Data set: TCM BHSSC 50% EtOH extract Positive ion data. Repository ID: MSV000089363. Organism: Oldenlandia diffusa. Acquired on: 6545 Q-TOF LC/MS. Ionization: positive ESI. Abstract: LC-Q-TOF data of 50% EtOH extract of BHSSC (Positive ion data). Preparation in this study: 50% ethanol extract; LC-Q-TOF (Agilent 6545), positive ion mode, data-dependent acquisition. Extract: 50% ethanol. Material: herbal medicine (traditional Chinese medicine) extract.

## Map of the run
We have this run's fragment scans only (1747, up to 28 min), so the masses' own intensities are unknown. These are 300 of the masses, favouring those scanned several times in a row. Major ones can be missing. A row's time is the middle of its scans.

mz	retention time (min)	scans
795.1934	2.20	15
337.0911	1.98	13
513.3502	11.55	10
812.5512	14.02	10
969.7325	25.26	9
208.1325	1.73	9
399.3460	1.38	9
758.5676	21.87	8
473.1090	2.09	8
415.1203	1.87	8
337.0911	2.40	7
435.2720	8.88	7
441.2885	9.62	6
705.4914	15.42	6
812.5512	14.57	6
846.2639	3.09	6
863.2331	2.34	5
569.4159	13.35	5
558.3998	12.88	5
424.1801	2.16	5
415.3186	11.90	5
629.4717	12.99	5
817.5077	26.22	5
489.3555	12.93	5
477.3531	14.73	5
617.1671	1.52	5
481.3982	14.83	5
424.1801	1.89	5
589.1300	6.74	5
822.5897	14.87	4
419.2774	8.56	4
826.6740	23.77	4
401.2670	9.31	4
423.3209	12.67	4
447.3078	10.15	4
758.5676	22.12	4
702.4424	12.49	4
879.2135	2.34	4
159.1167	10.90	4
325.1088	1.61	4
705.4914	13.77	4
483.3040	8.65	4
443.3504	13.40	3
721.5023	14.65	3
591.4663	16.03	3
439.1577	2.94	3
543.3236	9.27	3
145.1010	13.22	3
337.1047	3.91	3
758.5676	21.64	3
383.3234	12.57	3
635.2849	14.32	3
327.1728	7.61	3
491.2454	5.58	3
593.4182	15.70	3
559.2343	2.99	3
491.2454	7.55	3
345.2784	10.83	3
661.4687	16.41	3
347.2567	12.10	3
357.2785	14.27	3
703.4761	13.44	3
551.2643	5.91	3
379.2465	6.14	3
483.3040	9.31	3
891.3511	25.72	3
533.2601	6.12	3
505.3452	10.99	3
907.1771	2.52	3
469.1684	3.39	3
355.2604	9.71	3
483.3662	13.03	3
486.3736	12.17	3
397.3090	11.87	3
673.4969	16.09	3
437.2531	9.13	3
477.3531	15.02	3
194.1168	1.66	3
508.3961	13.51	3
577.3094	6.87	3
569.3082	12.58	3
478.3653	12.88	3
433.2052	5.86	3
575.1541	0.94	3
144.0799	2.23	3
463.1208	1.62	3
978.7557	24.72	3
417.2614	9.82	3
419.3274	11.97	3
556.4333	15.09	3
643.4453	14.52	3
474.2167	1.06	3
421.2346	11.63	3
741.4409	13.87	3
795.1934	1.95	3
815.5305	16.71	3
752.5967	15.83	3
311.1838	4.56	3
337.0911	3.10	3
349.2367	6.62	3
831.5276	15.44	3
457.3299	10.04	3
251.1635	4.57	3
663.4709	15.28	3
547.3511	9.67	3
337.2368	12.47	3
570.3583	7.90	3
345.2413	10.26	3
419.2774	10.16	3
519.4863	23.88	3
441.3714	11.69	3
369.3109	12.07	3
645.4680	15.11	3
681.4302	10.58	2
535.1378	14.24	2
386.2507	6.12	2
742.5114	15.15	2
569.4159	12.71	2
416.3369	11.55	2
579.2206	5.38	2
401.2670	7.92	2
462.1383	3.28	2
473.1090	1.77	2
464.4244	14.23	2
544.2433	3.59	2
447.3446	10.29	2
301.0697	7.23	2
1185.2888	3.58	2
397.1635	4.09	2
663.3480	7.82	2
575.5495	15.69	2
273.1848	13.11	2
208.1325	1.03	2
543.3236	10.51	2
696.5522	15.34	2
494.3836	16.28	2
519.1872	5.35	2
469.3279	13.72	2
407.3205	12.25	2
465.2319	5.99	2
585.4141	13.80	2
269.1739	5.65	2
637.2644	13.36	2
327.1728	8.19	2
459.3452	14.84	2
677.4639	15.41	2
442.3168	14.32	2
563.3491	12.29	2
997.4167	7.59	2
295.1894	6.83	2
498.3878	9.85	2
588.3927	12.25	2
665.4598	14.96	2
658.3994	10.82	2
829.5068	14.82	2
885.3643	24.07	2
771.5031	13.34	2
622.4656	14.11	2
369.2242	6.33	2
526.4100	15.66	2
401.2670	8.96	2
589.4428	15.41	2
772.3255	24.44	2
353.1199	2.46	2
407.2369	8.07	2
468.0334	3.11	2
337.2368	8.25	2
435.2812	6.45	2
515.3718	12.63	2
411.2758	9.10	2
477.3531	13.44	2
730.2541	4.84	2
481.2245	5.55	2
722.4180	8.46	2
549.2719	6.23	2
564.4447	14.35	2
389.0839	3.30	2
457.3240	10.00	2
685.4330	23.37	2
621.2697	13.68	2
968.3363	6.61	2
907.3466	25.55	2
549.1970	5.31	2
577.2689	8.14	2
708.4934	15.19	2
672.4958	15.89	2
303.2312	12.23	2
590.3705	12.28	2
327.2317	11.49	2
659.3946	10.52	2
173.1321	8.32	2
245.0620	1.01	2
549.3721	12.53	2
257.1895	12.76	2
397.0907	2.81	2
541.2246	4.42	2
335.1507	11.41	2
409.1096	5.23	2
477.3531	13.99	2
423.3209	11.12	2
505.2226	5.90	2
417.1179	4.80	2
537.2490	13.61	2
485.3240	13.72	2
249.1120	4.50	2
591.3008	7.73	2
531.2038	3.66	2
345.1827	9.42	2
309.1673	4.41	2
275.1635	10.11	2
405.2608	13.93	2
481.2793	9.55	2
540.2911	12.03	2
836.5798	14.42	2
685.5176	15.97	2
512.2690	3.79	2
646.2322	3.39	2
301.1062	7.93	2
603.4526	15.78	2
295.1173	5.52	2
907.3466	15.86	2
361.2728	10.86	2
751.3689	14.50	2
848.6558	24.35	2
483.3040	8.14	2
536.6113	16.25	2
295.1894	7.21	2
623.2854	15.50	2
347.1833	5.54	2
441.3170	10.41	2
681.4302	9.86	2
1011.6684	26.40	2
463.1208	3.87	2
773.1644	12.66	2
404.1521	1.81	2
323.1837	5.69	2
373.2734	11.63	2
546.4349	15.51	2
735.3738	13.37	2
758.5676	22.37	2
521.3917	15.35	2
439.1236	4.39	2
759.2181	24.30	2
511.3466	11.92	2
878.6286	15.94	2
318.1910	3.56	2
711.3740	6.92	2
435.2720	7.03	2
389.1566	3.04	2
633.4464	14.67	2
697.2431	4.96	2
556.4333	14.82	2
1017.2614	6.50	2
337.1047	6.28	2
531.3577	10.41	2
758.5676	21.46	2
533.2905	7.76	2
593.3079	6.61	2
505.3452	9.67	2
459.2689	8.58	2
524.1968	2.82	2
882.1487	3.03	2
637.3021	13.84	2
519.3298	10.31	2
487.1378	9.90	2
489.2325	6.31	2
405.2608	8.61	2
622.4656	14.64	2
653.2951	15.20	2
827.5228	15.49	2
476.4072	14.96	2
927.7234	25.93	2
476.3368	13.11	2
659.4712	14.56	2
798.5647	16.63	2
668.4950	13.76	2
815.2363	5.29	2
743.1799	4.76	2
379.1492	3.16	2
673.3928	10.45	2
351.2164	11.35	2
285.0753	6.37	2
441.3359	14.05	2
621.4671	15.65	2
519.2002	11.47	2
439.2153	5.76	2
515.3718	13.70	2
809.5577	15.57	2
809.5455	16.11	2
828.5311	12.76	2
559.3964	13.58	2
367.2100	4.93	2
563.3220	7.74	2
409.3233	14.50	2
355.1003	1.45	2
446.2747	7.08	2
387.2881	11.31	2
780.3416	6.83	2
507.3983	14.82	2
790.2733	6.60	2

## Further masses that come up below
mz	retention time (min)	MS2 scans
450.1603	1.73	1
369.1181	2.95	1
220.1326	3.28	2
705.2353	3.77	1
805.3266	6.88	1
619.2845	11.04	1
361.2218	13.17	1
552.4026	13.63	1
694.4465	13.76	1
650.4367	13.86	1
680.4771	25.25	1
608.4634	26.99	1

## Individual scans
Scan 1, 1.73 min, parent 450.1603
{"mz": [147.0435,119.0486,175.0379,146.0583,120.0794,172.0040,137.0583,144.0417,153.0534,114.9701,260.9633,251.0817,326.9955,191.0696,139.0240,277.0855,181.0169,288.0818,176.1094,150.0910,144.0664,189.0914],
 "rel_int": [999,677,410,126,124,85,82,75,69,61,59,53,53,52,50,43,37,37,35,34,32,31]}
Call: Tentatively Asperulosidic acid, CC(=O)OCC1=CC(O)C2C(C(=O)O)=COC(OC3OC(CO)C(O)C(O)C3O)C12 or a related isomer (C18H24O12, [M+NH4]+). Class: Prenol lipids.
Assigned peaks: 119.0486 C8H7O+; 137.0583 C8H9O2+; 139.0240 C3H7O6+; 147.0435 C9H7O2+; 153.0534 C8H9O3+; 175.0379 C10H7O3+; 191.0696 C11H11O3+
Candidates for C18H24O12 [M+NH4]+, with the chance of each: Asperulosidic acid, CC(=O)OCC1=CC(O)C2C(C(=O)O)=COC(OC3OC(CO)C(O)C(O)C3O)C12: 31%; none of these: 69%

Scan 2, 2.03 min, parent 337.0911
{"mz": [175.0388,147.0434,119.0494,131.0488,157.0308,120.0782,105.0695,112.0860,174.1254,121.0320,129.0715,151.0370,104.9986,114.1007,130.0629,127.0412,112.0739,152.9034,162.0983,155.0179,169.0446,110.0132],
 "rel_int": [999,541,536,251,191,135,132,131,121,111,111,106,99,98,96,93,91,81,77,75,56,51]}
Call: Ion C16H17O8+, likely [M+H]+ of C16H16O8; structure open.
Assigned peaks: 105.0695 C8H9+; 119.0494 C8H7O+; 131.0488 C9H7O+; 147.0434 C9H7O2+ (loss of C7H10O6); 151.0370 C8H7O3+ (loss of C8H10O5); 175.0388 C10H7O3+ (loss of C6H10O5)

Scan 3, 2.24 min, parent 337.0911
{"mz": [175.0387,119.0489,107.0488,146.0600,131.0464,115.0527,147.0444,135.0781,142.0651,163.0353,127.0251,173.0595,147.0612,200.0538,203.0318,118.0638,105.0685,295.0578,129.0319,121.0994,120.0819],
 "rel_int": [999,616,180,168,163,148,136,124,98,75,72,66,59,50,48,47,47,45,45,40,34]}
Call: Ion C16H17O8+, likely [M+H]+ of C16H16O8; structure open.
Assigned peaks: 105.0685 C8H9+; 107.0488 C7H7O+; 115.0527 C9H7+; 119.0489 C8H7O+; 129.0319 C9H5O+; 147.0444 C9H7O2+ (loss of C7H10O6); 173.0595 C11H9O2+ (loss of C5H8O6); 175.0387 C10H7O3+ (loss of C6H10O5); 203.0318 C11H7O4+ (loss of C5H10O4)
Candidates for C16H16O8 [M+H]+, with the chance of each: Juglone glucoside, O=C1C=CC(=O)c2c(OC3OC(CO)C(O)C(O)C3O)cccc21: 13%; none of these: 87%

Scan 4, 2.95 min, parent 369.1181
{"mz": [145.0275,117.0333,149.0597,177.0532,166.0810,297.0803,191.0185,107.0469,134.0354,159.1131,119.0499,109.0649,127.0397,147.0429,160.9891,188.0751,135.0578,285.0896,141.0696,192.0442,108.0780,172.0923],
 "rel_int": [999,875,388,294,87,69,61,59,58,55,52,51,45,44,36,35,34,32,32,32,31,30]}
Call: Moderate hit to Methyl chlorogenate, COC(=O)C1(O)CC(O)C(O)C(OC(=O)C=Cc2ccc(O)c(O)c2)C1; C17H20O9 as [M+H]+. The formula is firmer than the structure. Could also be 4-Feruloylquinic acid (COc1cc(C=CC(=O)OC2C(O)CC(O)(C(=O)O)CC2O)ccc1O). Class: Organic oxygen compounds / Organooxygen compounds.
Assigned peaks: 117.0333 C8H5O+; 145.0275 C9H5O2+; 147.0429 C9H7O2+; 149.0597 C9H9O2+; 177.0532 C10H9O3+ (loss of C7H12O6)

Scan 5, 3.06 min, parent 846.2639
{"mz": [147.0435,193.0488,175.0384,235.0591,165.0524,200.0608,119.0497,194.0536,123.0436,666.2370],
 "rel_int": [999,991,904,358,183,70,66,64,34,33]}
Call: Tentatively CC(=O)OCC1=CC(O)C2C(C(=O)OC3C(OC4OC=C5C(=O)OC6C=C(COC(C)=O)C4C56)OC(CO)C(O)C3O)=COC(OC3OC(CO)C(O)C(O)C3O)C12 or a related isomer (C36H44O22, [M+NH4]+). Class: Organooxygen compounds.
Assigned peaks: 119.0497 C8H7O+; 147.0435 C9H7O2+; 175.0384 C10H7O3+; 193.0488 C10H9O4+; 235.0591 C12H11O5+
Candidates for C36H44O22 [M+NH4]+, with the chance of each: CC(=O)OCC1=CC(O)C2C(C(=O)OC3C(OC4OC=C5C(=O)OC6C=C(COC(C)=O)C4C56)OC(CO)C(O)C3O)=COC(OC3OC(CO)C(O)C(O)C3O)C12: 39%; CC(=O)OCC1=CC(O)C2C(C(=O)OCC3OC(OC4OC=C5C(=O)OC6C=C(COC(C)=O)C4C56)C(O)C(O)C3O)=COC(OC3OC(CO)C(O)C(O)C3O)C12: 18%; none of these: 43%

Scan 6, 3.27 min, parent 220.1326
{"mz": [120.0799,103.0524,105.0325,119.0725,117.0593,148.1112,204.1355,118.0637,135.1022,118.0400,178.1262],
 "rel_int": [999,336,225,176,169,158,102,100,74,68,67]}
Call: [M+H]+ of C13H17NO2: alminoprofen, C=C(C)CNc1ccc(C(C)C(=O)O)cc1. Class: Phenylpropanoic acids.
Assigned peaks: 105.0325 C7H5O+ (loss of C6H13NO); 118.0637 C8H8N+ (loss of C5H10O2); 120.0799 C8H10N+ (loss of C5H8O2); 148.1112 C10H14N+ (piece *c1ccc(NCC(=C)C)cc1)
Candidates for C13H17NO2 [M+H]+, with the chance of each: alminoprofen, C=C(C)CNc1ccc(C(C)C(=O)O)cc1: 95%; none of these: 5%

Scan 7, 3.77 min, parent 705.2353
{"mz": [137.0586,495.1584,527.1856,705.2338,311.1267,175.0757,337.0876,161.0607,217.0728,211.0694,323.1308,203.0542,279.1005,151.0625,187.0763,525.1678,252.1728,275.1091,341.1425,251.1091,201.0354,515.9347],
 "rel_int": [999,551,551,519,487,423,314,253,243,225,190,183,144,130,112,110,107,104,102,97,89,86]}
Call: Tentatively COc1cc(C2Oc3c(OC)cc(C=CCOC4OC(CO)C(O)C(O)C4O)cc3C2CO)ccc1OC1OC(CO)C(O)C(O)C1O or a related isomer (C32H42O16, [M+Na]+). Class: 2-arylbenzofuran flavonoids.
Assigned peaks: 137.0586 C8H9O2+; 175.0757 C11H11O2+; 187.0763 C12H11O2+; 201.0354 C6H10NaO6+; 203.0542 C8H11O6+; 341.1425 C13H25O10+; 495.1584 C25H28NaO9+; 525.1678 C26H30NaO10+ (loss of C6H12O6); 705.2338 C32H42NaO16+ (precursor)
Candidates for C32H42O16 [M+Na]+, with the chance of each: COc1cc(C2Oc3c(OC)cc(C=CCOC4OC(CO)C(O)C(O)C4O)cc3C2CO)ccc1OC1OC(CO)C(O)C(O)C1O: 18%; COc1ccc(C2Oc3c(OC)cc(C=CCOC4OC(CO)C(O)C(O)C4O)cc3C2CO)cc1OC1OC(CO)C(O)C(O)C1O: 5%; COc1cc(C2Oc3c(OC)cc(C=CCOC4OC(CO)C(O)C(O)C4O)cc3C2COC2OC(CO)C(O)C(O)C2O)ccc1O (in silico): 3%; none of these: 74%

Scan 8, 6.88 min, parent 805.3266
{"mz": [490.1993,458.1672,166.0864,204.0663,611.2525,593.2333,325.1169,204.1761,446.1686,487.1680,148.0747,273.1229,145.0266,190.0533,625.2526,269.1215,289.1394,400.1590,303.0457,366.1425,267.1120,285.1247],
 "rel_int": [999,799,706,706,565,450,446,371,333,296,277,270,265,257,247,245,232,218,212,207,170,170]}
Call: Tentatively Ep-PxB-5, C=CC1=C(C)C(=Cc2[nH]c(C3c4[nH]c(Cc5[nH]c(C=O)c(C)c5CCOC5OC(CO)C(O)C(O)C5O)c(C)c4C(=O)C3C(=O)OC)c(CCC(=O)O)c2C)NC1=O or a related isomer (C41H48N4O13, [M+H]+). Class: Tetrapyrroles and derivatives.
Assigned peaks: 148.0747 C9H10NO+; 166.0864 C9H12NO2+; 204.0663 C11H10NO3+; 267.1120 C16H15N2O2+; 273.1229 C15H17N2O3+; 289.1394 C12H21N2O6+; 325.1169 C18H17N2O4+; 366.1425 C20H20N3O4+; 400.1590 C18H26NO9+; 446.1686 C25H24N3O5+

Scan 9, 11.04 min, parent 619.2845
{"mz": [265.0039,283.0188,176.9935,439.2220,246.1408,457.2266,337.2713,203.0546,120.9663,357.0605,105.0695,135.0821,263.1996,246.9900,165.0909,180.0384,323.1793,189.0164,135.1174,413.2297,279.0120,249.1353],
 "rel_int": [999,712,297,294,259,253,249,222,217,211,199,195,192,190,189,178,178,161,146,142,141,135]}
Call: Tentatively the lipid LPI 18:2 (C27H49O12P, [M+Na]+).
Assigned peaks: 105.0695 C8H9+; 135.1174 C10H15+; 165.0909 C10H13O2+; 203.0546 C8H11O6+; 439.2220 C21H37NaO6P+ (loss of C6H12O6)

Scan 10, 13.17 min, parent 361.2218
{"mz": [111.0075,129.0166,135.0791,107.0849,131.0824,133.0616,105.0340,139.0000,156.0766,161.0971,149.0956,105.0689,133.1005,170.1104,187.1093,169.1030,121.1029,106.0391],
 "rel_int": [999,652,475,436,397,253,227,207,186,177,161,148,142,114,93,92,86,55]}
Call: Tentatively Tributyl citrate, CCCCOC(=O)CC(O)(CC(=O)OCCCC)C(=O)OCCCC or a related isomer (C18H32O7, [M+H]+).
Assigned peaks: 105.0340 C7H5O+; 105.0689 C8H9+; 107.0849 C8H11+; 111.0075 C5H3O3+; 129.0166 C5H5O4+; 135.0791 C9H11O+; 149.0956 C10H13O+
Candidates for C18H32O7 [M+H]+, with the chance of each: Tributyl citrate, CCCCOC(=O)CC(O)(CC(=O)OCCCC)C(=O)OCCCC: 44%; tris(2-methylpropyl) 2-hydroxypropane-1,2,3-tricarboxylate, CC(C)COC(=O)CC(O)(CC(=O)OCC(C)C)C(=O)OCC(C)C: 6%; none of these: 50%

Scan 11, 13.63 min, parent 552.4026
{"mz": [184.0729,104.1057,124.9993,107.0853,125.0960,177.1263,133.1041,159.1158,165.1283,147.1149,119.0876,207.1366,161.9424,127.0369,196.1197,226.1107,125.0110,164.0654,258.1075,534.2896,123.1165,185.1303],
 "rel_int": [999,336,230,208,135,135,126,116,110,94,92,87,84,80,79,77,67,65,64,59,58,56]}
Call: Fragments are those of a lysophosphatidylcholine. Mass fits LPC 20:0, C28H58NO7P, as [M+H]+. The spectrum gives chain length, not branching or attachment site.
Assigned peaks: 104.1057 C5H14NO+; 107.0853 C8H11+; 123.1165 C9H15+; 124.9993 C2H6O4P+; 125.0960 C8H13O+; 147.1149 C11H15+; 159.1158 C12H15+; 177.1263 C12H17O+; 184.0729 C5H15NO4P+; 185.1303 C14H17+; 207.1366 C13H19O2+; 258.1075 C8H21NO6P+

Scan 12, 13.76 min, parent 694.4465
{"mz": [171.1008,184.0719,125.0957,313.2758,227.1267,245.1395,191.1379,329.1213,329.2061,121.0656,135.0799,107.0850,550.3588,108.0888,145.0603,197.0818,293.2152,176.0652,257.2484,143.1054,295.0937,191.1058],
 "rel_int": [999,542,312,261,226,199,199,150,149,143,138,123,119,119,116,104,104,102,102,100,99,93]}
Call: Fragments are those of a phosphatidylcholine. Mass fits PC 30:6, C38H64NO8P, as [M+H]+.
Assigned peaks: 107.0850 C8H11+; 121.0656 C8H9O+; 125.0957 C8H13O+; 135.0799 C9H11O+; 143.1054 C8H15O2+; 171.1008 C9H15O3+; 184.0719 C5H15NO4P+; 191.1058 C12H15O2+; 197.0818 C10H13O4+; 227.1267 C12H19O4+; 257.2484 C16H33O2+; 329.2061 C14H34O6P+

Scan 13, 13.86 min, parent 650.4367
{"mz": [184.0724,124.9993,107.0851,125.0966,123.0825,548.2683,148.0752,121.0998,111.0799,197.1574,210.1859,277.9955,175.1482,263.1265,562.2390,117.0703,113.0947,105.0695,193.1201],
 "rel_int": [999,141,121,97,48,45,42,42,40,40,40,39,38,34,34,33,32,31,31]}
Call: Tentatively the lipid PC 25:1;O (C33H64NO9P, [M+H]+).
Assigned peaks: 107.0851 C8H11+; 111.0799 C7H11O+; 124.9993 C2H6O4P+; 125.0966 C8H13O+; 148.0752 C9H10NO+; 184.0724 C5H15NO4P+

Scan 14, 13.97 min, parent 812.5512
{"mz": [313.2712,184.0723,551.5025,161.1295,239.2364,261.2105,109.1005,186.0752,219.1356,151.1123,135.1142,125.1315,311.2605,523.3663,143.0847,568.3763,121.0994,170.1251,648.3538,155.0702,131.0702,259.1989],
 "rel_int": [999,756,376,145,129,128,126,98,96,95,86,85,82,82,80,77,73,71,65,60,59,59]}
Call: SQDG 16:0_16:0, C41H78O12S, [M+NH4]+; sulfoquinovosyldiacylglycerol by its class-specific fragments. Branching and the place of the chain on the backbone are not determined.
Assigned peaks: 109.1005 C8H13+; 125.1315 C9H17+; 131.0702 C6H11O3+; 143.0847 C11H11+; 151.1123 C10H15O+; 155.0702 C8H11O3+; 219.1356 C14H19O2+; 239.2364 C16H31O+; 313.2712 C19H37O3+; 523.3663 C27H55O7S+; 551.5025 C35H67O4+

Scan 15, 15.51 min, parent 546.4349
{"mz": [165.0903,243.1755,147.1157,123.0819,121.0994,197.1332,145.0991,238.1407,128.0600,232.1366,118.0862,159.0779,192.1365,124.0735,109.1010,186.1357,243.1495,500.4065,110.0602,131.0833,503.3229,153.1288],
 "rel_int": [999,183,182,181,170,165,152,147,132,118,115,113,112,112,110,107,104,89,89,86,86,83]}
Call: [M+NH4]+ of C30H56O7; probably Cryptocaryol A, CCCCCCCCCCCCCCCC(O)CC(O)CC(O)CC(O)CC(O)CC1CC=CC(=O)O1 or a near isomer.
Assigned peaks: 109.1010 C8H13+; 147.1157 C11H15+; 165.0903 C10H13O2+; 192.1365 C12H18NO+; 197.1332 C15H17+; 243.1755 C17H23O+

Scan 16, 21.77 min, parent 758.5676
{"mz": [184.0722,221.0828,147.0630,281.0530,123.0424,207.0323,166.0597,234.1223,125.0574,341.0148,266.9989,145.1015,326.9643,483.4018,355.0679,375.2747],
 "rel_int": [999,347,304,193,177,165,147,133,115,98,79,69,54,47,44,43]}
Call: Fragments are those of a phosphatidylcholine. Mass fits PC 34:2, C42H80NO8P, as [M+H]+.
Assigned peaks: 123.0424 C7H7O2+; 145.1015 C11H13+; 184.0722 C5H15NO4P+; 483.4018 C29H55O5+

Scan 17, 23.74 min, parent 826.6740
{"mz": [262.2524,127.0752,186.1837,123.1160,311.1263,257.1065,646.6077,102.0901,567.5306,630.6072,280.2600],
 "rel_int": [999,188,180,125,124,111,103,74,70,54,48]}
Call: Probably HexCer 42:2;O3, C48H91NO9, as [M+H]+.
Assigned peaks: 102.0901 C5H12NO+; 123.1160 C9H15+; 127.0752 C7H11O2+; 186.1837 C11H24NO+; 262.2524 C18H32N+; 280.2600 C18H34NO+; 311.1263 C19H19O4+; 567.5306 C36H71O4+; 646.6077 C42H80NO3+ (loss of C6H12O6)

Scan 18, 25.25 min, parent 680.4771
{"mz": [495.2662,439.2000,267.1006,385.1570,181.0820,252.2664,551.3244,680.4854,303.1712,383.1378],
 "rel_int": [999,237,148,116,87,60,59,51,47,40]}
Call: Tentatively Tris(2,4-di-tert-butylphenyl)phosphate, CC(C)(C)c1ccc(OP(=O)(Oc2ccc(C(C)(C)C)cc2C(C)(C)C)Oc2ccc(C(C)(C)C)cc2C(C)(C)C)c(C(C)(C)C)c1 or a related isomer (C42H63O4P, [M+NH4]+).
Assigned peaks: 252.2664 C17H34N+; 385.1570 C22H26O4P+; 439.2000 C26H32O4P+; 495.2662 C30H40O4P+ (loss of C12H27N); 551.3244 C34H48O4P+ (loss of C8H19N); 680.4854 C42H67NO4P+ (precursor)
Candidates for C42H63O4P [M+NH4]+, with the chance of each: Tris(2,4-di-tert-butylphenyl)phosphate, CC(C)(C)c1ccc(OP(=O)(Oc2ccc(C(C)(C)C)cc2C(C)(C)C)Oc2ccc(C(C)(C)C)cc2C(C)(C)C)c(C(C)(C)C)c1: 22%; tris(3,5-ditert-butylphenyl) phosphate, CC(C)(C)c1cc(OP(=O)(Oc2cc(C(C)(C)C)cc(C(C)(C)C)c2)Oc2cc(C(C)(C)C)cc(C(C)(C)C)c2)cc(C(C)(C)C)c1: 3%; none of these: 75%

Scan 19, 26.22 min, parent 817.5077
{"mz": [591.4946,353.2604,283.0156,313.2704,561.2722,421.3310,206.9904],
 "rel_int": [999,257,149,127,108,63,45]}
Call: Tentatively the lipid SQDG 32:0 (C41H78O12S, [M+Na]+).
Assigned peaks: 313.2704 C19H37O3+; 561.2722 C25H46NaO10S+

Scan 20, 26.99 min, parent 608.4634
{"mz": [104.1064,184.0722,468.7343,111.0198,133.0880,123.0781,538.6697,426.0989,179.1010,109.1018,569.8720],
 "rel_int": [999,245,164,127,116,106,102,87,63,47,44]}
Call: Probably LPC 24:0, C32H66NO7P, as [M+H]+.
Assigned peaks: 104.1064 C5H14NO+; 109.1018 C8H13+; 111.0198 C2H8O3P+; 184.0722 C5H15NO4P+

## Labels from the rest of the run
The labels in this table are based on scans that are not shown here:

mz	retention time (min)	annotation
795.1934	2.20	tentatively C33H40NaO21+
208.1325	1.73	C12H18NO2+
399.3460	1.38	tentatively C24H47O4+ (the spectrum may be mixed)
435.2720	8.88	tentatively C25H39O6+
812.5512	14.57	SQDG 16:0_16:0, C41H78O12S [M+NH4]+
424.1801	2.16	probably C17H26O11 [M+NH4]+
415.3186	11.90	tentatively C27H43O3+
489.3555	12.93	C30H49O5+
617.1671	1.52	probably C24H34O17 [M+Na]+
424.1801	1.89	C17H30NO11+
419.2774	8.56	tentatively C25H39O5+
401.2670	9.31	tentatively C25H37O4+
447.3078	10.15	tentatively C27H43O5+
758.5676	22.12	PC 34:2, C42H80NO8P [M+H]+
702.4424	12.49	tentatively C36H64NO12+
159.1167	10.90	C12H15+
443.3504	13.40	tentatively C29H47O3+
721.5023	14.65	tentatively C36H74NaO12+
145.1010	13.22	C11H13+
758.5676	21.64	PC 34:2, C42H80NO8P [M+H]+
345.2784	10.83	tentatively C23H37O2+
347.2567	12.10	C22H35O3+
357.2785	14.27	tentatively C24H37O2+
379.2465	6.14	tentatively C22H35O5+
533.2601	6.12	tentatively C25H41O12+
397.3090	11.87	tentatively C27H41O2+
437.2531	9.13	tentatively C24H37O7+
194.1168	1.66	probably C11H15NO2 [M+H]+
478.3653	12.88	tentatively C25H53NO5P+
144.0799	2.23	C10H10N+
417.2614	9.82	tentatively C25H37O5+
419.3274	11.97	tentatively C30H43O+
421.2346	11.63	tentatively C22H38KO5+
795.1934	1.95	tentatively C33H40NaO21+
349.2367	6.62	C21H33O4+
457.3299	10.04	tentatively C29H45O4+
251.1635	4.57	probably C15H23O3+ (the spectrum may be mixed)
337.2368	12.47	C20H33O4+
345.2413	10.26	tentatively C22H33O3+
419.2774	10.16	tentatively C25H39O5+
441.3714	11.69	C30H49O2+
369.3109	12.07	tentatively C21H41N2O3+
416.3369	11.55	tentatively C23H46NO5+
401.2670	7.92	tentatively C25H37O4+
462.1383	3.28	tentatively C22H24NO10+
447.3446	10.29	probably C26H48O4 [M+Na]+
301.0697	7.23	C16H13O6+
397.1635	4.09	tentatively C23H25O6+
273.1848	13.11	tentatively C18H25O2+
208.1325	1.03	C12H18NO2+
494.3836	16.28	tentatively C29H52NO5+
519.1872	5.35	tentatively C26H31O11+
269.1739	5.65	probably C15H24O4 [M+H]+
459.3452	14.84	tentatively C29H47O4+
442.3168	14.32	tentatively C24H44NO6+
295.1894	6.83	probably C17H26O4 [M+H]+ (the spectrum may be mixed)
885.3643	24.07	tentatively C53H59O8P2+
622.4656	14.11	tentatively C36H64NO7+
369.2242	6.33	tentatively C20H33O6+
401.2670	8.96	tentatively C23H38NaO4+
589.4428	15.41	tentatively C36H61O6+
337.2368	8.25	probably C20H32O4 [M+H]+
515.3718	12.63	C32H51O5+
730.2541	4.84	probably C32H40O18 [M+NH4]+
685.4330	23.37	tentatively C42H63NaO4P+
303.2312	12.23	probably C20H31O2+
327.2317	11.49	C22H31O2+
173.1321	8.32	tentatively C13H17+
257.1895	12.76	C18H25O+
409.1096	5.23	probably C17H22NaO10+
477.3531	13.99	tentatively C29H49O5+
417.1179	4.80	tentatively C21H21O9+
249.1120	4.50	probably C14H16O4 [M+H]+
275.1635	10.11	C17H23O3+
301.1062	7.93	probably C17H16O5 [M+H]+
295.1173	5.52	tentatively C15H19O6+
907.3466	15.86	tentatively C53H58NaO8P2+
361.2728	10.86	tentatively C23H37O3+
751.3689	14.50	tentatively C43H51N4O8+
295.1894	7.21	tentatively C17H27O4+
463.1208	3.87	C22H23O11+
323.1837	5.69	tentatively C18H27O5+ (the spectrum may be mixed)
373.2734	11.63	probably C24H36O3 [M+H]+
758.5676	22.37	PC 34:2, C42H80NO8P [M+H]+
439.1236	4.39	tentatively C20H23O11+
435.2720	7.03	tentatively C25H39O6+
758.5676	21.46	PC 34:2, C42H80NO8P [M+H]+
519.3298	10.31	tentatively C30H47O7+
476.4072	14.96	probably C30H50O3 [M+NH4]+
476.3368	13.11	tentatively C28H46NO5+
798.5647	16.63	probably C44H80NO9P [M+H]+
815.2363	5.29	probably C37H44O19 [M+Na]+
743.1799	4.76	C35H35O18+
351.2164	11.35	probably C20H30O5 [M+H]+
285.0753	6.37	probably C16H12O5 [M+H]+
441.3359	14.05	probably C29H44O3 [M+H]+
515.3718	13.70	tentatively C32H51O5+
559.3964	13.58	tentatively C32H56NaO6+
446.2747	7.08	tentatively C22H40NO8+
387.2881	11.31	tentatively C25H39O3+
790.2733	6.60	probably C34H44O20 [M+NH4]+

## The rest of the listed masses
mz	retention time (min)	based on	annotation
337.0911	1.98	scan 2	probably C16H16O8 [M+H]+
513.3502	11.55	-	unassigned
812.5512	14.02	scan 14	SQDG 16:0_16:0, C41H78O12S [M+NH4]+
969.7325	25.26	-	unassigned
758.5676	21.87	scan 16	PC 34:2, C42H80NO8P [M+H]+
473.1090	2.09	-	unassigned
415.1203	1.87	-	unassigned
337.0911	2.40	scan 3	probably C16H16O8 [M+H]+
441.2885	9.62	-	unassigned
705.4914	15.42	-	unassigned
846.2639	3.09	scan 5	tentatively CC(=O)OCC1=CC(O)C2C(C(=O)OC3C(OC4OC=C5C(=O)OC6C=C(COC(C)=O)C4C56)OC(CO)C(O)C3O)=COC(OC3OC(CO)C(O)C(O)C3O)C12 or an isomer, C36H44O22 [M+NH4]+
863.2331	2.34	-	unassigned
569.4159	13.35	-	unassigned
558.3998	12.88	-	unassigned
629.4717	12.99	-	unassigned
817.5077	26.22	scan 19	tentatively SQDG 32:0, C41H78O12S [M+Na]+
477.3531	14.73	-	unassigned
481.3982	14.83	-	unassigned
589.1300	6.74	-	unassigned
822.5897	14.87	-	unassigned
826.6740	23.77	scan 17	likely HexCer 42:2;O3, C48H91NO9 [M+H]+
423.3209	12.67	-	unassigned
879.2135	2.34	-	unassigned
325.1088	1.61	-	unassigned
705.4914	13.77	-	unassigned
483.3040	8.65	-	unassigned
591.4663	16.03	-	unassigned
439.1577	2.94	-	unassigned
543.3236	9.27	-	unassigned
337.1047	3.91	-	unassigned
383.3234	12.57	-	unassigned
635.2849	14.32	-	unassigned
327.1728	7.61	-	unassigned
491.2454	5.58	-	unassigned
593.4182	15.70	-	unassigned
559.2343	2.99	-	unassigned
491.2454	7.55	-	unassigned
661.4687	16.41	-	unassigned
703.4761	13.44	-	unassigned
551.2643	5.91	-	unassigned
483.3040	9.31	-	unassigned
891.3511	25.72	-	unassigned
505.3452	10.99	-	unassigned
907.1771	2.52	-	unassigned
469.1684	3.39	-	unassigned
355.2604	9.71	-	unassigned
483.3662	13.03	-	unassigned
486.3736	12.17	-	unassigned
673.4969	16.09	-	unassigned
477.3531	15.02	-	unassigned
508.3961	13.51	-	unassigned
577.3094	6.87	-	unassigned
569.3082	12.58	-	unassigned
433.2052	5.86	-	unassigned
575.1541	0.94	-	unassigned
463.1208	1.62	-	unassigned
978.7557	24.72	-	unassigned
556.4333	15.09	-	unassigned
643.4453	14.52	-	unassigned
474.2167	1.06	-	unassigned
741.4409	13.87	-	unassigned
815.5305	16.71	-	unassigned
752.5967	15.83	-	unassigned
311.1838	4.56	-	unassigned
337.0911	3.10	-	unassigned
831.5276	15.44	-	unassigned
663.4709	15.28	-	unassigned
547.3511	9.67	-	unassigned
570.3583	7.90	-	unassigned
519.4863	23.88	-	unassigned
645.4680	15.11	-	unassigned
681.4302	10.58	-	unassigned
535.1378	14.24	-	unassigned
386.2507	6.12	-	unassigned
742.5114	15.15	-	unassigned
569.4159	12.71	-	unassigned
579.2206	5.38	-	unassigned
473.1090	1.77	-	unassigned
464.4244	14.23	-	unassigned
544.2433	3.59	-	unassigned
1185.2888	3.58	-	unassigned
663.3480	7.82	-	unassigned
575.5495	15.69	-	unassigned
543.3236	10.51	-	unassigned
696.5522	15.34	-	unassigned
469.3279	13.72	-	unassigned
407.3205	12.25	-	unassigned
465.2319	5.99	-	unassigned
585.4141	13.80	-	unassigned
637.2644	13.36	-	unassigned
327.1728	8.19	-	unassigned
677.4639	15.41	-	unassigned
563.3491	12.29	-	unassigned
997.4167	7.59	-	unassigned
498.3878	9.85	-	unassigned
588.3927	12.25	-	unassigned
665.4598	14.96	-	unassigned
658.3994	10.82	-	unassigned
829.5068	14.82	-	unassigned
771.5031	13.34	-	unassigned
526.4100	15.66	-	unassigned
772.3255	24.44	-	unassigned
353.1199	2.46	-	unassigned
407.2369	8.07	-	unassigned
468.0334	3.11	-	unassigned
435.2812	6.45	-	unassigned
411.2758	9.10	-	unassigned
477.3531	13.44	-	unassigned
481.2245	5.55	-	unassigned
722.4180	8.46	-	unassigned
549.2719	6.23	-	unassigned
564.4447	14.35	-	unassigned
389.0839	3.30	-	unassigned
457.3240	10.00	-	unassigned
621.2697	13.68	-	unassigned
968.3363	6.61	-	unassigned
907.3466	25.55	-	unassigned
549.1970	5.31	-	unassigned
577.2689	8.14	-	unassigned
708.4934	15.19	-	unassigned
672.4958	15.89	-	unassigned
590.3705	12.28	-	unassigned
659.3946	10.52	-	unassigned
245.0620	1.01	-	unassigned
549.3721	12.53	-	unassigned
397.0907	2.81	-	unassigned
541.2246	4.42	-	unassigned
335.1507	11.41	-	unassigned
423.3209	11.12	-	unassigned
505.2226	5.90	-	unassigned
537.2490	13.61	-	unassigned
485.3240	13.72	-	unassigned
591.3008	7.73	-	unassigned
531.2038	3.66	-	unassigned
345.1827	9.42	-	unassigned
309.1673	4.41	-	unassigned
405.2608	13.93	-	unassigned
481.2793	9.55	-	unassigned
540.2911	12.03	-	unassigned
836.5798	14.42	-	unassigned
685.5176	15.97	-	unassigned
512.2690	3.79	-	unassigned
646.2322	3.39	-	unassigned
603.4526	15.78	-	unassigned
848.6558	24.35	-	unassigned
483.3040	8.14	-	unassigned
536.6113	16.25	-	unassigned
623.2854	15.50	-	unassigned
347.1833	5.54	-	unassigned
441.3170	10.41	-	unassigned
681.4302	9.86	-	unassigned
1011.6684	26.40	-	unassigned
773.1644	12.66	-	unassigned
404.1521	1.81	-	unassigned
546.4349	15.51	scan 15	likely Cryptocaryol A or an isomer, C30H56O7 [M+NH4]+
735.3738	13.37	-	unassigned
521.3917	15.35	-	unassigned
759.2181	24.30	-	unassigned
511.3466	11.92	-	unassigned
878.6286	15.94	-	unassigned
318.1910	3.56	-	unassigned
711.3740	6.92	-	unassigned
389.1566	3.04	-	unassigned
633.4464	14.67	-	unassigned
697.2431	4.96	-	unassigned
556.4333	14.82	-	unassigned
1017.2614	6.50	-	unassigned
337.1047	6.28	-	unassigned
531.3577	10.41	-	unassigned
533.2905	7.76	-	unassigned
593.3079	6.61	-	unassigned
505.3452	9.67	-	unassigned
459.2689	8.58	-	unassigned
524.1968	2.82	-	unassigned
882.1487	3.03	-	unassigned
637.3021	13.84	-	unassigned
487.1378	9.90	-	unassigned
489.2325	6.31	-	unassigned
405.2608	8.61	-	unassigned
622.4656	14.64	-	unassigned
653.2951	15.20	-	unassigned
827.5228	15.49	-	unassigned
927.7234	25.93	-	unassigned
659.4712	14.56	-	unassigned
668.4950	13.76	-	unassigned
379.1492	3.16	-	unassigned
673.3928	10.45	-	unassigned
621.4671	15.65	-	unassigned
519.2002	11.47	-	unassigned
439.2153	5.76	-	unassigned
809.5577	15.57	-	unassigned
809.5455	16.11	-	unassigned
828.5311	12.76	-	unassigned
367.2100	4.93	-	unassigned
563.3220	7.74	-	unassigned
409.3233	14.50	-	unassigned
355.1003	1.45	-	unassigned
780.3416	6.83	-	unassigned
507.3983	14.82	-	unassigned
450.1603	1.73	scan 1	tentatively Asperulosidic acid or an isomer, C18H24O12 [M+NH4]+
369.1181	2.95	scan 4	tentatively Methyl chlorogenate or an isomer, C17H20O9 [M+H]+
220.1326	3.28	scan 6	alminoprofen, C13H17NO2 [M+H]+
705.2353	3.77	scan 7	tentatively COc1cc(C2Oc3c(OC)cc(C=CCOC4OC(CO)C(O)C(O)C4O)cc3C2CO)ccc1OC1OC(CO)C(O)C(O)C1O or an isomer, C32H42O16 [M+Na]+
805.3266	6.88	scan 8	tentatively Ep-PxB-5 or an isomer, C41H48N4O13 [M+H]+
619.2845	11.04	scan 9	tentatively LPI 18:2, C27H49O12P [M+Na]+
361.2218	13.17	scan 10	tentatively Tributyl citrate or an isomer, C18H32O7 [M+H]+, usually a lab contaminant
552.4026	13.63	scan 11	LPC 20:0, C28H58NO7P [M+H]+
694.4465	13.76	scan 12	PC 30:6, C38H64NO8P [M+H]+
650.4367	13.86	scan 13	tentatively PC 25:1;O, C33H64NO9P [M+H]+
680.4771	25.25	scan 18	tentatively Tris(2,4-di-tert-butylphenyl)phosphate or an isomer, C42H63O4P [M+NH4]+, usually a lab contaminant
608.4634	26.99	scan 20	likely LPC 24:0, C32H66NO7P [M+H]+

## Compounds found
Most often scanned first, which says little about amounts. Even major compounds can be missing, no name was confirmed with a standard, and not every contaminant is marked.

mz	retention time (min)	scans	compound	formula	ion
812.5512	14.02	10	SQDG 16:0_16:0	C41H78O12S	[M+NH4]+
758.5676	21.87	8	PC 34:2	C42H80NO8P	[M+H]+
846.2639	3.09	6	tentatively CC(=O)OCC1=CC(O)C2C(C(=O)OC3C(OC4OC=C5C(=O)OC6C=C(COC(C)=O)C4C56)OC(CO)C(O)C3O)=COC(OC3OC(CO)C(O)C(O)C3O)C12 or an isomer	C36H44O22	[M+NH4]+
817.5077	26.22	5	tentatively SQDG 32:0	C41H78O12S	[M+Na]+
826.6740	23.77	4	likely HexCer 42:2;O3	C48H91NO9	[M+H]+
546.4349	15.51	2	likely Cryptocaryol A or an isomer	C30H56O7	[M+NH4]+
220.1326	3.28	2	alminoprofen	C13H17NO2	[M+H]+
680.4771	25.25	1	tentatively Tris(2,4-di-tert-butylphenyl)phosphate or an isomer, usually a lab contaminant	C42H63O4P	[M+NH4]+
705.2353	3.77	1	tentatively COc1cc(C2Oc3c(OC)cc(C=CCOC4OC(CO)C(O)C(O)C4O)cc3C2CO)ccc1OC1OC(CO)C(O)C(O)C1O or an isomer	C32H42O16	[M+Na]+
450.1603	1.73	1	tentatively Asperulosidic acid or an isomer	C18H24O12	[M+NH4]+
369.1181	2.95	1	tentatively Methyl chlorogenate or an isomer	C17H20O9	[M+H]+
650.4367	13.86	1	tentatively PC 25:1;O	C33H64NO9P	[M+H]+
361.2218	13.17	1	tentatively Tributyl citrate or an isomer, usually a lab contaminant	C18H32O7	[M+H]+
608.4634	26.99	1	likely LPC 24:0	C32H66NO7P	[M+H]+
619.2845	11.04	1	tentatively LPI 18:2	C27H49O12P	[M+Na]+
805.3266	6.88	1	tentatively Ep-PxB-5 or an isomer	C41H48N4O13	[M+H]+
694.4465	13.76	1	PC 30:6	C38H64NO8P	[M+H]+
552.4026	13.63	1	LPC 20:0	C28H58NO7P	[M+H]+